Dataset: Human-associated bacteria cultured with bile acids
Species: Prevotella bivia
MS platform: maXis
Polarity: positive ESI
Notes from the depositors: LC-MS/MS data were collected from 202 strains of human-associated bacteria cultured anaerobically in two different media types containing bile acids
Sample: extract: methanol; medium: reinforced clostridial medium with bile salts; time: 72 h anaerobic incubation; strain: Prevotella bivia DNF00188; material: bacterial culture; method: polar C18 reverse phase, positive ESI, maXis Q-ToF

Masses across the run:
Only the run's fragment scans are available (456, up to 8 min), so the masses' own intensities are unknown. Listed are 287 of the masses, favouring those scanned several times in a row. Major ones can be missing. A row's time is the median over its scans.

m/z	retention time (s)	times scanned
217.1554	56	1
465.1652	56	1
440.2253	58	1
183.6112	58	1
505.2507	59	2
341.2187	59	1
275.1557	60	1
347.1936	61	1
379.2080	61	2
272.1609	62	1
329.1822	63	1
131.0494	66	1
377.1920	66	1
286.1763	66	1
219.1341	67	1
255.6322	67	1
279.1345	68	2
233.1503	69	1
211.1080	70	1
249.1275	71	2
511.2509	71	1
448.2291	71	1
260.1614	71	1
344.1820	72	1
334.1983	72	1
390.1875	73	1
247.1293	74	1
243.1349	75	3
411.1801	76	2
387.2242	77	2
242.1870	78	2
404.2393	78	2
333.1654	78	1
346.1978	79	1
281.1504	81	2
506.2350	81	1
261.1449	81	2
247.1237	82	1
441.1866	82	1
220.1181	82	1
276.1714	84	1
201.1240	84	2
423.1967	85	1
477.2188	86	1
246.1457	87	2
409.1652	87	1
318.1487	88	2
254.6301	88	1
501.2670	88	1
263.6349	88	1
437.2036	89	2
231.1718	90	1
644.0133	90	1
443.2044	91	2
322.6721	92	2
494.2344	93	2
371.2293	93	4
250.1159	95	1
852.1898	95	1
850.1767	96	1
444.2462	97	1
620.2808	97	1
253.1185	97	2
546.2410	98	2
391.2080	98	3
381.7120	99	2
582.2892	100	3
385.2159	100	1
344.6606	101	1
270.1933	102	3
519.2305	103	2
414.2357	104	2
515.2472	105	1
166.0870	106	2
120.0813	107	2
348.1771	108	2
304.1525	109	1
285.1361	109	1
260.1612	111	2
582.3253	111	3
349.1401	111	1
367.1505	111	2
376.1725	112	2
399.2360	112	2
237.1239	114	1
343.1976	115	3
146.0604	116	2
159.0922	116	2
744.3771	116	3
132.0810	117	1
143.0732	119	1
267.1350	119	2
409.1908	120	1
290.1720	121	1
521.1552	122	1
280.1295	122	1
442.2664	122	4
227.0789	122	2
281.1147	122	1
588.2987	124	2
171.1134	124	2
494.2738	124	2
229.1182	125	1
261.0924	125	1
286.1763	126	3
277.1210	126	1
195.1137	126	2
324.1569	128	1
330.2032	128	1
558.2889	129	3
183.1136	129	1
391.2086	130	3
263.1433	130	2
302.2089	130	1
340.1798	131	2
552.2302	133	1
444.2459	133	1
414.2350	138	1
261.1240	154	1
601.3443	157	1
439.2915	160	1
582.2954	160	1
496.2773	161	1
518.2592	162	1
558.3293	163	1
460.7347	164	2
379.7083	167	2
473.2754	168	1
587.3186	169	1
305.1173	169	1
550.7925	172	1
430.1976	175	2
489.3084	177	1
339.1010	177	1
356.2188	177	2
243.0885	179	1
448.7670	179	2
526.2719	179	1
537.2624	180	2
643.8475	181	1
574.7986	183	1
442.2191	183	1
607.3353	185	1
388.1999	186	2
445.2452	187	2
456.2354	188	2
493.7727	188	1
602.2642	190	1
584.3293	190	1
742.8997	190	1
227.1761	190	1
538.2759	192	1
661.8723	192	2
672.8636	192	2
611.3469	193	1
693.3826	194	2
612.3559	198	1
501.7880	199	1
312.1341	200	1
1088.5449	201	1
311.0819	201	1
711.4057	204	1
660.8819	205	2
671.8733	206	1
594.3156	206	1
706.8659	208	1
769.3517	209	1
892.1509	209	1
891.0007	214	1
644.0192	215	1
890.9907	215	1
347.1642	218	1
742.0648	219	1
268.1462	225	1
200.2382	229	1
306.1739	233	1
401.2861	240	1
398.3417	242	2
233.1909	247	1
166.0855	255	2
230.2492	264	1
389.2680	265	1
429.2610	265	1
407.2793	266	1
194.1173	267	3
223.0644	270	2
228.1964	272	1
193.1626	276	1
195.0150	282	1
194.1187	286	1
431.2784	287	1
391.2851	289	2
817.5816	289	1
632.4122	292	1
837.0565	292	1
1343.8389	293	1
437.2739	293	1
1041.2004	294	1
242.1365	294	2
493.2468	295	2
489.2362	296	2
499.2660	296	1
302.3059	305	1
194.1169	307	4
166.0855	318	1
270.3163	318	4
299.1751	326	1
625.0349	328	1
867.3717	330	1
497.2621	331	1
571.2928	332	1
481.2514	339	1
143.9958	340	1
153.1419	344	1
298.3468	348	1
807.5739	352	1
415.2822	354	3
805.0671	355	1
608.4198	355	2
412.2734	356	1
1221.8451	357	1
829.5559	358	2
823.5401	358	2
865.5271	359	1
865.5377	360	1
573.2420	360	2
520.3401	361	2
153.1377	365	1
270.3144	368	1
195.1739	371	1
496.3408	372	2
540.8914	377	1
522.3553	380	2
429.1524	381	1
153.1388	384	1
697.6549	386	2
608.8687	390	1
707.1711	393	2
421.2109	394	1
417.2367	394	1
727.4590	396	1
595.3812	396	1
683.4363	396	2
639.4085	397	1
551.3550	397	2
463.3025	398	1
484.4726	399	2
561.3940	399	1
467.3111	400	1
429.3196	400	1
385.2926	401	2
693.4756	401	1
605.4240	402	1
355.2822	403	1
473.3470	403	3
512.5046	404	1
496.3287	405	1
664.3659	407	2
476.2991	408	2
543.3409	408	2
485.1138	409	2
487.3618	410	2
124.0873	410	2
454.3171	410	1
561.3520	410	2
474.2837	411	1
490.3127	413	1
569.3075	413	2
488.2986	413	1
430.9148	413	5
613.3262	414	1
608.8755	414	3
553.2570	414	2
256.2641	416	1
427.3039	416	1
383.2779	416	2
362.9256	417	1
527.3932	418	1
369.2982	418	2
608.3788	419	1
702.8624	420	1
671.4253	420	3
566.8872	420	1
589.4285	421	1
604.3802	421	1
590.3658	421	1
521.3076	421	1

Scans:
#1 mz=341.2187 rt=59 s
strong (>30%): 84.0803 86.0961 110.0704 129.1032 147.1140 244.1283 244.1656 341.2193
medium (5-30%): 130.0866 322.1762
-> [M+H]+ of C16H28N4O4; probably prolylprolyllysine, NCCCCC(NC(=O)C1CCCN1C(=O)C1CCCN1)C(=O)O or a near isomer. This scan alone may not settle the call.
Peaks:
  84.0803 C5H10N+
  86.0961 C5H12N+
  110.0704 C5H8N3+
  130.0866 C6H12NO2+
  244.1283 C10H18N3O4+ (C6H11N lost)
  244.1656 C11H22N3O3+ (C5H7NO lost)
  341.2193 C16H29N4O4+ (precursor)
Chance of each structure for C16H28N4O4 [M+H]+:
  prolylprolyllysine, NCCCCC(NC(=O)C1CCCN1C(=O)C1CCCN1)C(=O)O 0.32
  something else 0.68

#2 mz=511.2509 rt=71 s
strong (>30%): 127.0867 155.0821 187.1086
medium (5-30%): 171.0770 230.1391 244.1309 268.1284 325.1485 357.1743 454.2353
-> [M+H]+ of C22H34N6O8; a weak lead is CC(NC(=O)C1CCCN1C(=O)CNC(=O)C1CC(O)CN1C(=O)C1CCCN1C(=O)CN)C(=O)O or something close to it.
Peaks:
  127.0867 C6H11N2O+
  155.0821 C7H11N2O2+
  171.0770 C7H11N2O3+
  187.1086 C8H15N2O3+
  268.1284 C12H18N3O4+
  357.1743 C10H25N6O8+

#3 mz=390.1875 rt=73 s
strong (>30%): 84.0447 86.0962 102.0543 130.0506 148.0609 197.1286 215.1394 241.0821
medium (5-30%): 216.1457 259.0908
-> [M+H]+ of C16H27N3O8; a weak lead is Leu-Glu-Glu, CC(C)CC(N)C(=O)NC(CCC(=O)O)C(=O)NC(CCC(=O)O)C(=O)O or something close to it. Class: Polypeptides.
Peaks:
  84.0447 C4H6NO+
  86.0962 C5H12N+
  102.0543 C4H8NO2+
  130.0506 C5H8NO3+
  148.0609 C5H10NO4+
  197.1286 C10H17N2O2+
  215.1394 C10H19N2O3+
  241.0821 C10H13N2O5+
Chance of each structure for C16H27N3O8 [M+H]+:
  Leu-Glu-Glu, CC(C)CC(N)C(=O)NC(CCC(=O)O)C(=O)NC(CCC(=O)O)C(=O)O 0.40
  Ile-Glu-Glu, CCC(C)C(N)C(=O)NC(CCC(=O)O)C(=O)NC(CCC(=O)O)C(=O)O 0.06
  something else 0.54

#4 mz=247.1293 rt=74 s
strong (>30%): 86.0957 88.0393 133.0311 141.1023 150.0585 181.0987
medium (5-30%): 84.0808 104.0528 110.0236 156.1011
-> [M+H]+ of C10H18N2O5; a weak lead is aspartylleucine, CC(C)CC(NC(=O)C(N)CC(=O)O)C(=O)O or something close to it. Class: Carboxylic acids and derivatives.
Peaks:
  84.0808 C5H10N+
  86.0957 C5H12N+
  88.0393 C3H6NO2+
  110.0236 C5H4NO2+
  141.1023 C7H13N2O+
  156.1011 C8H14NO2+ (C2H5NO3 lost)

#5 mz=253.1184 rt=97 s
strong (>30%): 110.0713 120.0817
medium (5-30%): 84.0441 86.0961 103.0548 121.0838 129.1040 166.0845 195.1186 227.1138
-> [M+H]+ of C12H16N2O4; a weak lead is Ser-phe, NC(CO)C(=O)NC(Cc1ccccc1)C(=O)O or something close to it. Class: Carboxylic acids and derivatives.
Peaks:
  84.0441 C4H6NO+
  86.0961 C5H12N+
  103.0548 C8H7+
  120.0817 C8H10N+
Chance of each structure for C12H16N2O4 [M+H]+:
  Ser-phe, NC(CO)C(=O)NC(Cc1ccccc1)C(=O)O 0.10
  H-Phe-Ser-OH, NC(Cc1ccccc1)C(=O)NC(CO)C(=O)O 0.06
  something else 0.84

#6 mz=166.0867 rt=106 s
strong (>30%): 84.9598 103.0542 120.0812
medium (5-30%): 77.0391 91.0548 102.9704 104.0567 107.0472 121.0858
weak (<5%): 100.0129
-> Likely Phenylalanine, NC(Cc1ccccc1)C(=O)O (C9H11NO2, [M+H]+). This scan alone may not settle the call.
Peaks:
  77.0391 C6H5+ phenyl
  91.0548 C7H7+ benzyl/tropylium
  103.0542 C8H7+ (CH5NO2 lost)
  120.0812 C8H10N+ phenylalanine immonium
Chance of each structure for C9H11NO2 [M+H]+:
  Phenylalanine, NC(Cc1ccccc1)C(=O)O 0.81
  something else 0.19

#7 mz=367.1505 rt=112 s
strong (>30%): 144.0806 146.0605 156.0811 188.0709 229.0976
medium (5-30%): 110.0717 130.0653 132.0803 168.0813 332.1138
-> [M+H]+ of C17H22N2O7. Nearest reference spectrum 1-beta-D-Glucopyranosyl-L-tryptophan, NC(Cc1cn(C2OC(CO)C(O)C(O)C2O)c2ccccc12)C(=O)O; the fit is partial, so an isomer is as likely. Compound class: Nucleosides, nucleotides, and analogues > Nucleoside and nucleotide analogues.
Peaks:
  130.0653 C9H8N+
  132.0803 C9H10N+
  144.0806 C10H10N+
  146.0605 C9H8NO+
  156.0811 C11H10N+
  168.0813 C12H10N+
  188.0709 C11H10NO2+
  229.0976 C13H13N2O2+
  332.1138 C17H18NO6+ (H2O + NH3 lost)

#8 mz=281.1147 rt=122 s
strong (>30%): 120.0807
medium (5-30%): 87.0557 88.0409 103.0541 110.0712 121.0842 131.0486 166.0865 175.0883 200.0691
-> Tentative: Asp-Phe (C13H16N2O5, [M+H]+), c1cccc(CC(N=C(O)C(N)CC(=O)O)C(=O)O)c1, or a close isomer. Belongs to Organic acids and derivatives / Carboxylic acids and derivatives.
Peaks:
  103.0541 C8H7+
  120.0807 C8H10N+
  131.0486 C9H7O+
  166.0865 C9H12NO2+

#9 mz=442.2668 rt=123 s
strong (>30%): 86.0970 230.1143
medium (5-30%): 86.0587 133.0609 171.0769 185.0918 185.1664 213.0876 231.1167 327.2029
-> C20H36N5O6+; most likely C20H35N5O6 as [M+H]+. No structure assigned.
Peaks:
  86.0970 C5H12N+
  133.0609 C4H9N2O3+
  171.0769 C7H11N2O3+
  185.0918 C8H13N2O3+
  213.0876 C9H13N2O4+
  230.1143 C9H16N3O4+
  327.2029 C15H27N4O4+
Chance of each structure for C20H35N5O6 [M+H]+:
  CC(C)CC(N)C(=O)NC(C(=O)N1CCCC1C(=O)NC(CC(N)=O)C(=O)O)C(C)C (in silico) 0.09
  CCC(C)C(N)C(=O)NC(C(=O)N1CCCC1C(=O)NC(CC(N)=O)C(=O)O)C(C)C (in silico) 0.06
  something else 0.85

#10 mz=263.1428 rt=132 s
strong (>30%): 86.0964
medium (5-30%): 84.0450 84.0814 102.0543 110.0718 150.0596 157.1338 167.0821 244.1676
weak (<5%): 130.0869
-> Level 3: C11H22N2O3S | [M+H]+ | H-Ile-Met-OH or isomer | C(CCSC)(NC(=O)C(N)C(C)CC)C(=O)O. Compound class: Organic acids and derivatives > Carboxylic acids and derivatives.
Peaks:
  84.0450 C4H6NO+
  84.0814 C5H10N+
  86.0964 C5H12N+
  130.0869 C6H12NO2+

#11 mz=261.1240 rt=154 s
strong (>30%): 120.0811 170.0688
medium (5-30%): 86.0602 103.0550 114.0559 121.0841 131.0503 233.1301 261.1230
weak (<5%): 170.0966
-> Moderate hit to cyclo(Phe-4-Hyp), O=C1NC(Cc2ccccc2)C(=O)N2CC(O)CC12; C14H16N2O3 as [M+H]+. The formula is firmer than the structure. (Carboxylic acids and derivatives).
Peaks:
  103.0550 C8H7+
  120.0811 C8H10N+
  170.0688 C7H10N2O3+•
  261.1230 C14H17N2O3+ (precursor)

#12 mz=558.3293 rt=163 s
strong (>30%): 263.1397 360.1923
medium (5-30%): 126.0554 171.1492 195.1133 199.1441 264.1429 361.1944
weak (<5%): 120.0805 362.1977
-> [M+H]+ of C29H43N5O6; probably CC(C)C(N)C(=O)NC(C(=O)N1CCCC1C(=O)N1CCCC1C(=O)NC(Cc1ccccc1)C(=O)O)C(C)C or a near isomer. Class: Polypeptides.
Peaks:
  126.0554 C6H8NO2+
  171.1492 C9H19N2O+
  195.1133 C10H15N2O2+
  199.1441 C10H19N2O2+
  263.1397 C14H19N2O3+
  360.1923 C19H26N3O4+

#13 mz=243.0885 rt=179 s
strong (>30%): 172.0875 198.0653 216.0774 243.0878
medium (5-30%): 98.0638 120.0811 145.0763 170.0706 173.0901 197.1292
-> Likely lumichrome, Cc1cc2nc3[nH]c(=O)[nH]c(=O)c3nc2cc1C (C12H10N4O2, [M+H]+). Class: Pteridines and derivatives.
Peaks:
  145.0763 C9H9N2+ (C3H2N2O2 lost)
  170.0706 C10H8N3+ (C2H3NO2 lost)
  172.0875 C10H10N3+ (C2HNO2 lost)
  198.0653 C11H8N3O+ (CH3NO lost)
  216.0774 C11H10N3O2+ (HCN lost)
  243.0878 C12H11N4O2+ (precursor)
Chance of each structure for C12H10N4O2 [M+H]+:
  lumichrome, Cc1cc2nc3[nH]c(=O)[nH]c(=O)c3nc2cc1C 0.86
  something else 0.14

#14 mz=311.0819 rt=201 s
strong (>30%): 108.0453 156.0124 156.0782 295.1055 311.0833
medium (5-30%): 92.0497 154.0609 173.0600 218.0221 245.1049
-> Likely Sulfadimethoxine, COc1cc(NS(=O)(=O)c2ccc(N)cc2)nc(OC)n1 (C12H14N4O4S, [M+H]+). Class: Benzene and substituted derivatives.
Peaks:
  92.0497 C6H6N+
  108.0453 C6H6NO+
  154.0609 C6H8N3O2+
  218.0221 C6H8N3O4S+ (C6H7N lost)
  311.0833 C12H15N4O4S+ (precursor)
Chance of each structure for C12H14N4O4S [M+H]+:
  Sulfadimethoxine, COc1cc(NS(=O)(=O)c2ccc(N)cc2)nc(OC)n1 0.75
  sulphamoprine, COc1cc(OC)nc(NS(=O)(=O)c2ccc(N)cc2)n1 0.09
  Sulfadoxine, COc1ncnc(NS(=O)(=O)c2ccc(N)cc2)c1OC 0.05
  something else 0.11

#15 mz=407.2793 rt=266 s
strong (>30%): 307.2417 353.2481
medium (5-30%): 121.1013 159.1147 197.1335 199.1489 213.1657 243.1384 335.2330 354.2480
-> [M+H]+ of C24H38O5; best candidate, uncertain: 3-alpha-7-beta-12-keto, CC(CCC(=O)O)C1CCC2C3C(O)CC4CC(O)CCC4(C)C3CC(=O)C12C. Class: Steroids and steroid derivatives.
Peaks:
  121.1013 C9H13+
  197.1335 C15H17+
  199.1489 C15H19+
  307.2417 C23H31+
  353.2481 C24H33O2+ (3 H2O lost)
Chance of each structure for C24H38O5 [M+H]+:
  3-alpha-7-beta-12-keto, CC(CCC(=O)O)C1CCC2C3C(O)CC4CC(O)CCC4(C)C3CC(=O)C12C 0.56
  CC(CCC(=O)O)C1CCC2C3C(=CC(O)C12C)C1(C)CCC(O)CC1CC3O 0.04
  7-Ketodeoxycholic acid, CC(CCC(=O)O)C1CCC2C3C(=O)CC4CC(O)CCC4(C)C3CC(O)C12C 0.03
  something else 0.37

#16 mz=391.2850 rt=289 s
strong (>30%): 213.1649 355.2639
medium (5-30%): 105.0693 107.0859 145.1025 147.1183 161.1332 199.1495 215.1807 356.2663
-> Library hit: cholic acid; C24H40O5; [M+H-H2O]+; CC(CCC(=O)O)C1CCC2C3C(O)CC4CC(O)CCC4(C)C3CC(O)C12C. The spectrum does not separate it from Cygnocholic acid (CC(CCC(=O)O)C1CC(O)C2C3C(O)CC4CC(O)CCC4(C)C3CCC12C). Class: Lipids and lipid-like molecules > Steroids and steroid derivatives.
Peaks:
  105.0693 C8H9+
  107.0859 C8H11+
  161.1332 C12H17+
  213.1649 C16H21+
  215.1807 C16H23+
  355.2639 C24H35O2+ (2 H2O lost)

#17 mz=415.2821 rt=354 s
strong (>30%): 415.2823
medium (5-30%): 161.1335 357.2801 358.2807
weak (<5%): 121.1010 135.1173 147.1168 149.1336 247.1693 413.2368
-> [M+Na]+ of C24H40O4: ChenoDeoxyCholic acid, CC(CCC(=O)O)C1CCC2C3C(O)CC4CC(O)CCC4(C)C3CCC12C, or an isomer much like it. Class: Steroids and steroid derivatives.
Peaks:
  121.1010 C9H13+
  135.1173 C10H15+
  147.1168 C11H15+
  247.1693 C16H23O2+
  357.2801 C24H37O2+
  415.2823 C24H40NaO4+ (precursor)

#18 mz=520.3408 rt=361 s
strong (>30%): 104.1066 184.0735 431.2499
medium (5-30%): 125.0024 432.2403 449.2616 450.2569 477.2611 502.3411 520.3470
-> Level 3: LPC 18:2 | C26H50NO7P | [M+H]+. Double-bond position and branching are not determined.
Peaks:
  104.1066 C5H14NO+
  184.0735 C5H15NO4P+

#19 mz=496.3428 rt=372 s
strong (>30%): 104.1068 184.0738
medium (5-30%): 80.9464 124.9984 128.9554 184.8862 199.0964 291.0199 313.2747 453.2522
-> Lipid: LPC 16:0 (C24H50NO7P, [M+H]+).
Peaks:
  104.1068 C5H14NO+
  184.0738 C5H15NO4P+
  199.0964 C10H15O4+
  313.2747 C19H37O3+

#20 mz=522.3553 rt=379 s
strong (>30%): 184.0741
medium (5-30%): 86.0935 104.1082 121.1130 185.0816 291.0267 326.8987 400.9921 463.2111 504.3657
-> Lipid: LPC 18:1 (C26H52NO7P, [M+H]+).
Peaks:
  184.0741 C5H15NO4P+
  185.0816 C9H13O4+

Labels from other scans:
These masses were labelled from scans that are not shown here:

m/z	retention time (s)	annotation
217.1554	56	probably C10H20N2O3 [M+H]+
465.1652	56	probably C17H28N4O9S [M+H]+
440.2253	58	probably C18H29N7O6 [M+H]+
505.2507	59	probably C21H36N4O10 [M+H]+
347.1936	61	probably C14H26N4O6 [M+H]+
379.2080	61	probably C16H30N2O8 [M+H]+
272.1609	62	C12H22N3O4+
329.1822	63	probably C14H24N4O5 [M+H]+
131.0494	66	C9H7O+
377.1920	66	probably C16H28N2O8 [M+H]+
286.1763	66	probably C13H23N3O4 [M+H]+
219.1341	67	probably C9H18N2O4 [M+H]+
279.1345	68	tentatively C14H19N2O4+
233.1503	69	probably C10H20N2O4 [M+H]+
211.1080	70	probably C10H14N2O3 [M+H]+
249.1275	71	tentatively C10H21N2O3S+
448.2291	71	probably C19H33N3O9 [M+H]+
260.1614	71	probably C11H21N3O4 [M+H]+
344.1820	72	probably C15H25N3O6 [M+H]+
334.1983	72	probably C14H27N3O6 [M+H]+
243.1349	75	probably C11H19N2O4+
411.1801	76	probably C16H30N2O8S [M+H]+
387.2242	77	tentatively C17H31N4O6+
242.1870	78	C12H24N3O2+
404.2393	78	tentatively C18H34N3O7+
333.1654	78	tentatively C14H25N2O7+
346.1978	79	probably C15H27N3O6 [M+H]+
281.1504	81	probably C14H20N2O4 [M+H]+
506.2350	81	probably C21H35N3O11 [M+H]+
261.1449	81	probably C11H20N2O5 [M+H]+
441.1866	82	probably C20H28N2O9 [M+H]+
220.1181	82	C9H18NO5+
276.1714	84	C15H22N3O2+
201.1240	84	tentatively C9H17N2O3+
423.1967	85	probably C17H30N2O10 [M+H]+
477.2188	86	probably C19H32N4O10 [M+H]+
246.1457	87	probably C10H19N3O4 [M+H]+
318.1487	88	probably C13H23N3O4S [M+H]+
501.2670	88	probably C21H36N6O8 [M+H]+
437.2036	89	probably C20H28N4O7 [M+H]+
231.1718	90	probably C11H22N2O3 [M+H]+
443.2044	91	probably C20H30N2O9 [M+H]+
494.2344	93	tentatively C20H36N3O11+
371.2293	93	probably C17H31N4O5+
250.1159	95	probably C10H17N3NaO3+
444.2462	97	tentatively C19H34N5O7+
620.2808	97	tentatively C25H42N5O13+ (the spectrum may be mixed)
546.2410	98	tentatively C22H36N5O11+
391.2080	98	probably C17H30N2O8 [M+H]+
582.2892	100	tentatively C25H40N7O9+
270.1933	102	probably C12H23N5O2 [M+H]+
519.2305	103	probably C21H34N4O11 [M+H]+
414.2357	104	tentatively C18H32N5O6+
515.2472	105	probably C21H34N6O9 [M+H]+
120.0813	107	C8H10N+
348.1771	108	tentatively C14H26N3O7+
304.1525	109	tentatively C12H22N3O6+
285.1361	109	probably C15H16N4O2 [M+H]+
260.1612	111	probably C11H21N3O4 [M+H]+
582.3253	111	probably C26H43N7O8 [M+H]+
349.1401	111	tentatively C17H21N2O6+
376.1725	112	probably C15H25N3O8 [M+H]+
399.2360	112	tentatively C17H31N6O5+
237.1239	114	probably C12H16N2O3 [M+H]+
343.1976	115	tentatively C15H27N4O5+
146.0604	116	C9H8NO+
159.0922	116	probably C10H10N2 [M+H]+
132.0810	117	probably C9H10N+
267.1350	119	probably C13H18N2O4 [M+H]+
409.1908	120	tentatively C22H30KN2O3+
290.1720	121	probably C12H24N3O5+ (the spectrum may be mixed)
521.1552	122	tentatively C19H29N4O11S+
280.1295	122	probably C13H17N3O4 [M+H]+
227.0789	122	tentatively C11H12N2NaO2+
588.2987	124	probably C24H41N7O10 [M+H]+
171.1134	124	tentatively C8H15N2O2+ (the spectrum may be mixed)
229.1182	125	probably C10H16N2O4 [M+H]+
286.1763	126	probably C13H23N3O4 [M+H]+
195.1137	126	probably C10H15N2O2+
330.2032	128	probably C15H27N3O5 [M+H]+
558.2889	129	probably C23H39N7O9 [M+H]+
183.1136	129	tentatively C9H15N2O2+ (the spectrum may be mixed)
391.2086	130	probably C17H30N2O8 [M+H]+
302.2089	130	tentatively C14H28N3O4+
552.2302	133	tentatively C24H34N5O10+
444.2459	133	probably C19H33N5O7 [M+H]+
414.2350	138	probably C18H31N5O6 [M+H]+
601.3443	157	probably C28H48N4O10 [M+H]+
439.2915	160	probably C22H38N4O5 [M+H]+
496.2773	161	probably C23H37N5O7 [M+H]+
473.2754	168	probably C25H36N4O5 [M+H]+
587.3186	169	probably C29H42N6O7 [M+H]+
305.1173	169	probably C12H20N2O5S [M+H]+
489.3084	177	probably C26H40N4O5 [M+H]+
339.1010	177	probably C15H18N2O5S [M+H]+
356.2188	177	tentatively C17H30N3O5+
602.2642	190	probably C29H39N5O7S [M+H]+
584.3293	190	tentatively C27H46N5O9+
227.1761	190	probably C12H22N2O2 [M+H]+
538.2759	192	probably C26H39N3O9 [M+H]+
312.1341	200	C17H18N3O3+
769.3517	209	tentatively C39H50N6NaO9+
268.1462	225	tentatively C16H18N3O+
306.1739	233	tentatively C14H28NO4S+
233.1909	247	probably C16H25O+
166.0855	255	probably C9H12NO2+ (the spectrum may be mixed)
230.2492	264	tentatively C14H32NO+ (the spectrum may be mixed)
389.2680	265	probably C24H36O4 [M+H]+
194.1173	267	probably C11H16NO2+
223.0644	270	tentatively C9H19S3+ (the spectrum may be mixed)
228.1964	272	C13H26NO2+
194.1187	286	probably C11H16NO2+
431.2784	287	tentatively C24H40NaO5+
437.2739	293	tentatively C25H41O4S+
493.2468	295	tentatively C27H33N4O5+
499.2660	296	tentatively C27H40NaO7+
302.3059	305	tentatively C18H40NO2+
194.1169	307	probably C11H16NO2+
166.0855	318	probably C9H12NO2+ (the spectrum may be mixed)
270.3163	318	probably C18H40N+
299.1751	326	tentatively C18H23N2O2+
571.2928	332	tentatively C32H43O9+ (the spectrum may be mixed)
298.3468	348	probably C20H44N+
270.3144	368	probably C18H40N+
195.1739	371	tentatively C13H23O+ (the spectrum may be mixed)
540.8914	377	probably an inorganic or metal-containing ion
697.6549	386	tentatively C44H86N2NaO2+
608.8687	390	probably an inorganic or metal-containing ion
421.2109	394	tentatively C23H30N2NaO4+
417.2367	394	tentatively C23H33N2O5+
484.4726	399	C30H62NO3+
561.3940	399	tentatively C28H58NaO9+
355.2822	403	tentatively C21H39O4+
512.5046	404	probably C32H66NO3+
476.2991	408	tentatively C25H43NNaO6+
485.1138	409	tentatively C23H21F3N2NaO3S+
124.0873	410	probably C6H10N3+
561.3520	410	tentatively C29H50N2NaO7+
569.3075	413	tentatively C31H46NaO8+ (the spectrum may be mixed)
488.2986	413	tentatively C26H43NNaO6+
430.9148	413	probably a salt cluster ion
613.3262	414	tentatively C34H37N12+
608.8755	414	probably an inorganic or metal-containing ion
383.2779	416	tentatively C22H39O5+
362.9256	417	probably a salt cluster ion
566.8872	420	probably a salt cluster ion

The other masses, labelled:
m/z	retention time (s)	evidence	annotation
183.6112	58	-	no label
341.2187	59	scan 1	likely prolylprolyllysine or an isomer, C16H28N4O4 [M+H]+
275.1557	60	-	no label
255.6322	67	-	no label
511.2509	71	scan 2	tentatively CC(NC(=O)C1CCCN1C(=O)CNC(=O)C1CC(O)CN1C(=O)C1CCCN1C(=O)CN)C(=O)O or an isomer, C22H34N6O8 [M+H]+
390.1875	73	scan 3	tentatively Leu-Glu-Glu or an isomer, C16H27N3O8 [M+H]+
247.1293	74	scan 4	tentatively aspartylleucine or an isomer, C10H18N2O5 [M+H]+
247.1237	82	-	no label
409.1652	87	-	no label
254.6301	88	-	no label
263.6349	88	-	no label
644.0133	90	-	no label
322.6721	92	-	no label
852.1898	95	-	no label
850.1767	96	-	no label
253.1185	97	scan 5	tentatively Ser-phe or an isomer, C12H16N2O4 [M+H]+
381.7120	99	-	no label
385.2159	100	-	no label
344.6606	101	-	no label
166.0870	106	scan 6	likely Phenylalanine, C9H11NO2 [M+H]+
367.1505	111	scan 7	tentatively 1-beta-D-Glucopyranosyl-L-tryptophan or an isomer, C17H22N2O7 [M+H]+
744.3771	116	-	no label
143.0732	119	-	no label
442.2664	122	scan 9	probably C20H35N5O6 [M+H]+
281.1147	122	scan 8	tentatively Asp-Phe or an isomer, C13H16N2O5 [M+H]+
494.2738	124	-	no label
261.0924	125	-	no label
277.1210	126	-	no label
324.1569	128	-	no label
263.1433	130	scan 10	tentatively H-Ile-Met-OH or an isomer, C11H22N2O3S [M+H]+
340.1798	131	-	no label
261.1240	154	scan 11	tentatively cyclo(Phe-4-Hyp) or an isomer, C14H16N2O3 [M+H]+
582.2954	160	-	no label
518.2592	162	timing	probably [M+Na]+ of the molecule that gives 496.2773 (C23H37N5O7)
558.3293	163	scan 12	likely CC(C)C(N)C(=O)NC(C(=O)N1CCCC1C(=O)N1CCCC1C(=O)NC(Cc1ccccc1)C(=O)O)C(C)C or an isomer, C29H43N5O6 [M+H]+
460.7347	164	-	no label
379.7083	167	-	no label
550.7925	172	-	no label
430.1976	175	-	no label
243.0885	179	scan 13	likely lumichrome, C12H10N4O2 [M+H]+
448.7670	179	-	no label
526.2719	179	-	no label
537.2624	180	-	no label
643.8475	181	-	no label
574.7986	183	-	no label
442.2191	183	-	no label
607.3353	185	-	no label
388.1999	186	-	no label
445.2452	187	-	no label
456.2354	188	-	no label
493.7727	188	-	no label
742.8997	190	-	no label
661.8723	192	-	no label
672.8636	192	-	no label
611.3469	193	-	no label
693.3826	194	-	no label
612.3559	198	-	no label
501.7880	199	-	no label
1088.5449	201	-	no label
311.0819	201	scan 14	likely Sulfadimethoxine, C12H14N4O4S [M+H]+, often an added standard
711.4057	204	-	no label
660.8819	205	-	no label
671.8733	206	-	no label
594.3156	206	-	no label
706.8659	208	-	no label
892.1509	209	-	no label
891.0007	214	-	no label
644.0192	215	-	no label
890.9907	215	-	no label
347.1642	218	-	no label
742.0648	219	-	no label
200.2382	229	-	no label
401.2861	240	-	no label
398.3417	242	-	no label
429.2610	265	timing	probably [M+Na]+ of the molecule that gives 407.2793 (tentatively 3-alpha-7-beta-12-keto)
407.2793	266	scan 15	tentatively 3-alpha-7-beta-12-keto, C24H38O5 [M+H]+
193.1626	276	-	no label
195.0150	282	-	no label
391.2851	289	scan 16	putatively cholic acid or an isomer, C24H40O5 [M+H-H2O]+
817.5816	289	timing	probably [2M+H]+ of the molecule that gives 391.2851 (putatively cholic acid or an isomer)
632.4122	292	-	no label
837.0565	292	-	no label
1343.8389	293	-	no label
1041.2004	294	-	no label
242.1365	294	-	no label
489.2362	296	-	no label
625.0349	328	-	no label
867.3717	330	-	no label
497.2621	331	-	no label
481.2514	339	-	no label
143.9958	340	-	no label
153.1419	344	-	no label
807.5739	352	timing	probably [2M+Na]+ of the molecule that gives 415.2822 (ChenoDeoxyCholic acid or an isomer)
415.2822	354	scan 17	ChenoDeoxyCholic acid or an isomer, C24H40O4 [M+Na]+
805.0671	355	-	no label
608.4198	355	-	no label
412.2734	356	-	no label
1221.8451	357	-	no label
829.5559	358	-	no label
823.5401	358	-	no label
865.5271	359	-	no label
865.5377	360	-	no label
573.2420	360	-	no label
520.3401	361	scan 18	LPC 18:2, C26H50NO7P [M+H]+
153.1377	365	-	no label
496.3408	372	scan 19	LPC 16:0, C24H50NO7P [M+H]+
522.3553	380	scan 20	LPC 18:1, C26H52NO7P [M+H]+
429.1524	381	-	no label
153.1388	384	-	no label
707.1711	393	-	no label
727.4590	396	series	likely an ethoxylated polymer, one of a series 44.026 Da apart in neutral mass
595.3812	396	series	likely an ethoxylated polymer, one of a series 44.026 Da apart in neutral mass
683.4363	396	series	likely an ethoxylated polymer, one of a series 44.026 Da apart in neutral mass
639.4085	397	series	likely an ethoxylated polymer, one of a series 44.026 Da apart in neutral mass
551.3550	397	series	likely an ethoxylated polymer, one of a series 44.026 Da apart in neutral mass
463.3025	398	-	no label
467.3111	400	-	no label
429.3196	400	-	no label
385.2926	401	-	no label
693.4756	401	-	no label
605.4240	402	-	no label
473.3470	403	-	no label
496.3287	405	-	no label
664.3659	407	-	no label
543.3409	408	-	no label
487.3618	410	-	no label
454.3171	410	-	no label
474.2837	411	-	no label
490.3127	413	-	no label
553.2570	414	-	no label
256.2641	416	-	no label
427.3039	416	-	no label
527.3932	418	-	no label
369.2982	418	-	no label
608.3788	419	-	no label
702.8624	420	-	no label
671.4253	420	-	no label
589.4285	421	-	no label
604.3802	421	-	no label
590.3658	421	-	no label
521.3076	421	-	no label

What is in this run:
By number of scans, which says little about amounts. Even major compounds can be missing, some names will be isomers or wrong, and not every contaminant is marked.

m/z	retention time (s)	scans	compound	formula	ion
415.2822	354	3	ChenoDeoxyCholic acid or an isomer	C24H40O4	[M+Na]+
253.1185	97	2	tentatively Ser-phe or an isomer	C12H16N2O4	[M+H]+
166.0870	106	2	likely Phenylalanine	C9H11NO2	[M+H]+
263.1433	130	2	tentatively H-Ile-Met-OH or an isomer	C11H22N2O3S	[M+H]+
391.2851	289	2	putatively cholic acid or an isomer	C24H40O5	[M+H-H2O]+
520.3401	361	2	LPC 18:2	C26H50NO7P	[M+H]+
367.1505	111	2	tentatively 1-beta-D-Glucopyranosyl-L-tryptophan or an isomer	C17H22N2O7	[M+H]+
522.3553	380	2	LPC 18:1	C26H52NO7P	[M+H]+
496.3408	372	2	LPC 16:0	C24H50NO7P	[M+H]+
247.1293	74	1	tentatively aspartylleucine or an isomer	C10H18N2O5	[M+H]+
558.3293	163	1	likely CC(C)C(N)C(=O)NC(C(=O)N1CCCC1C(=O)N1CCCC1C(=O)NC(Cc1ccccc1)C(=O)O)C(C)C or an isomer	C29H43N5O6	[M+H]+
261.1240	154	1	tentatively cyclo(Phe-4-Hyp) or an isomer	C14H16N2O3	[M+H]+
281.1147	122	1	tentatively Asp-Phe or an isomer	C13H16N2O5	[M+H]+
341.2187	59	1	likely prolylprolyllysine or an isomer	C16H28N4O4	[M+H]+
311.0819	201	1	likely Sulfadimethoxine, often an added standard	C12H14N4O4S	[M+H]+
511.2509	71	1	tentatively CC(NC(=O)C1CCCN1C(=O)CNC(=O)C1CC(O)CN1C(=O)C1CCCN1C(=O)CN)C(=O)O or an isomer	C22H34N6O8	[M+H]+
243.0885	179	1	likely lumichrome	C12H10N4O2	[M+H]+
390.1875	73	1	tentatively Leu-Glu-Glu or an isomer	C16H27N3O8	[M+H]+
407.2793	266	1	tentatively 3-alpha-7-beta-12-keto	C24H38O5	[M+H]+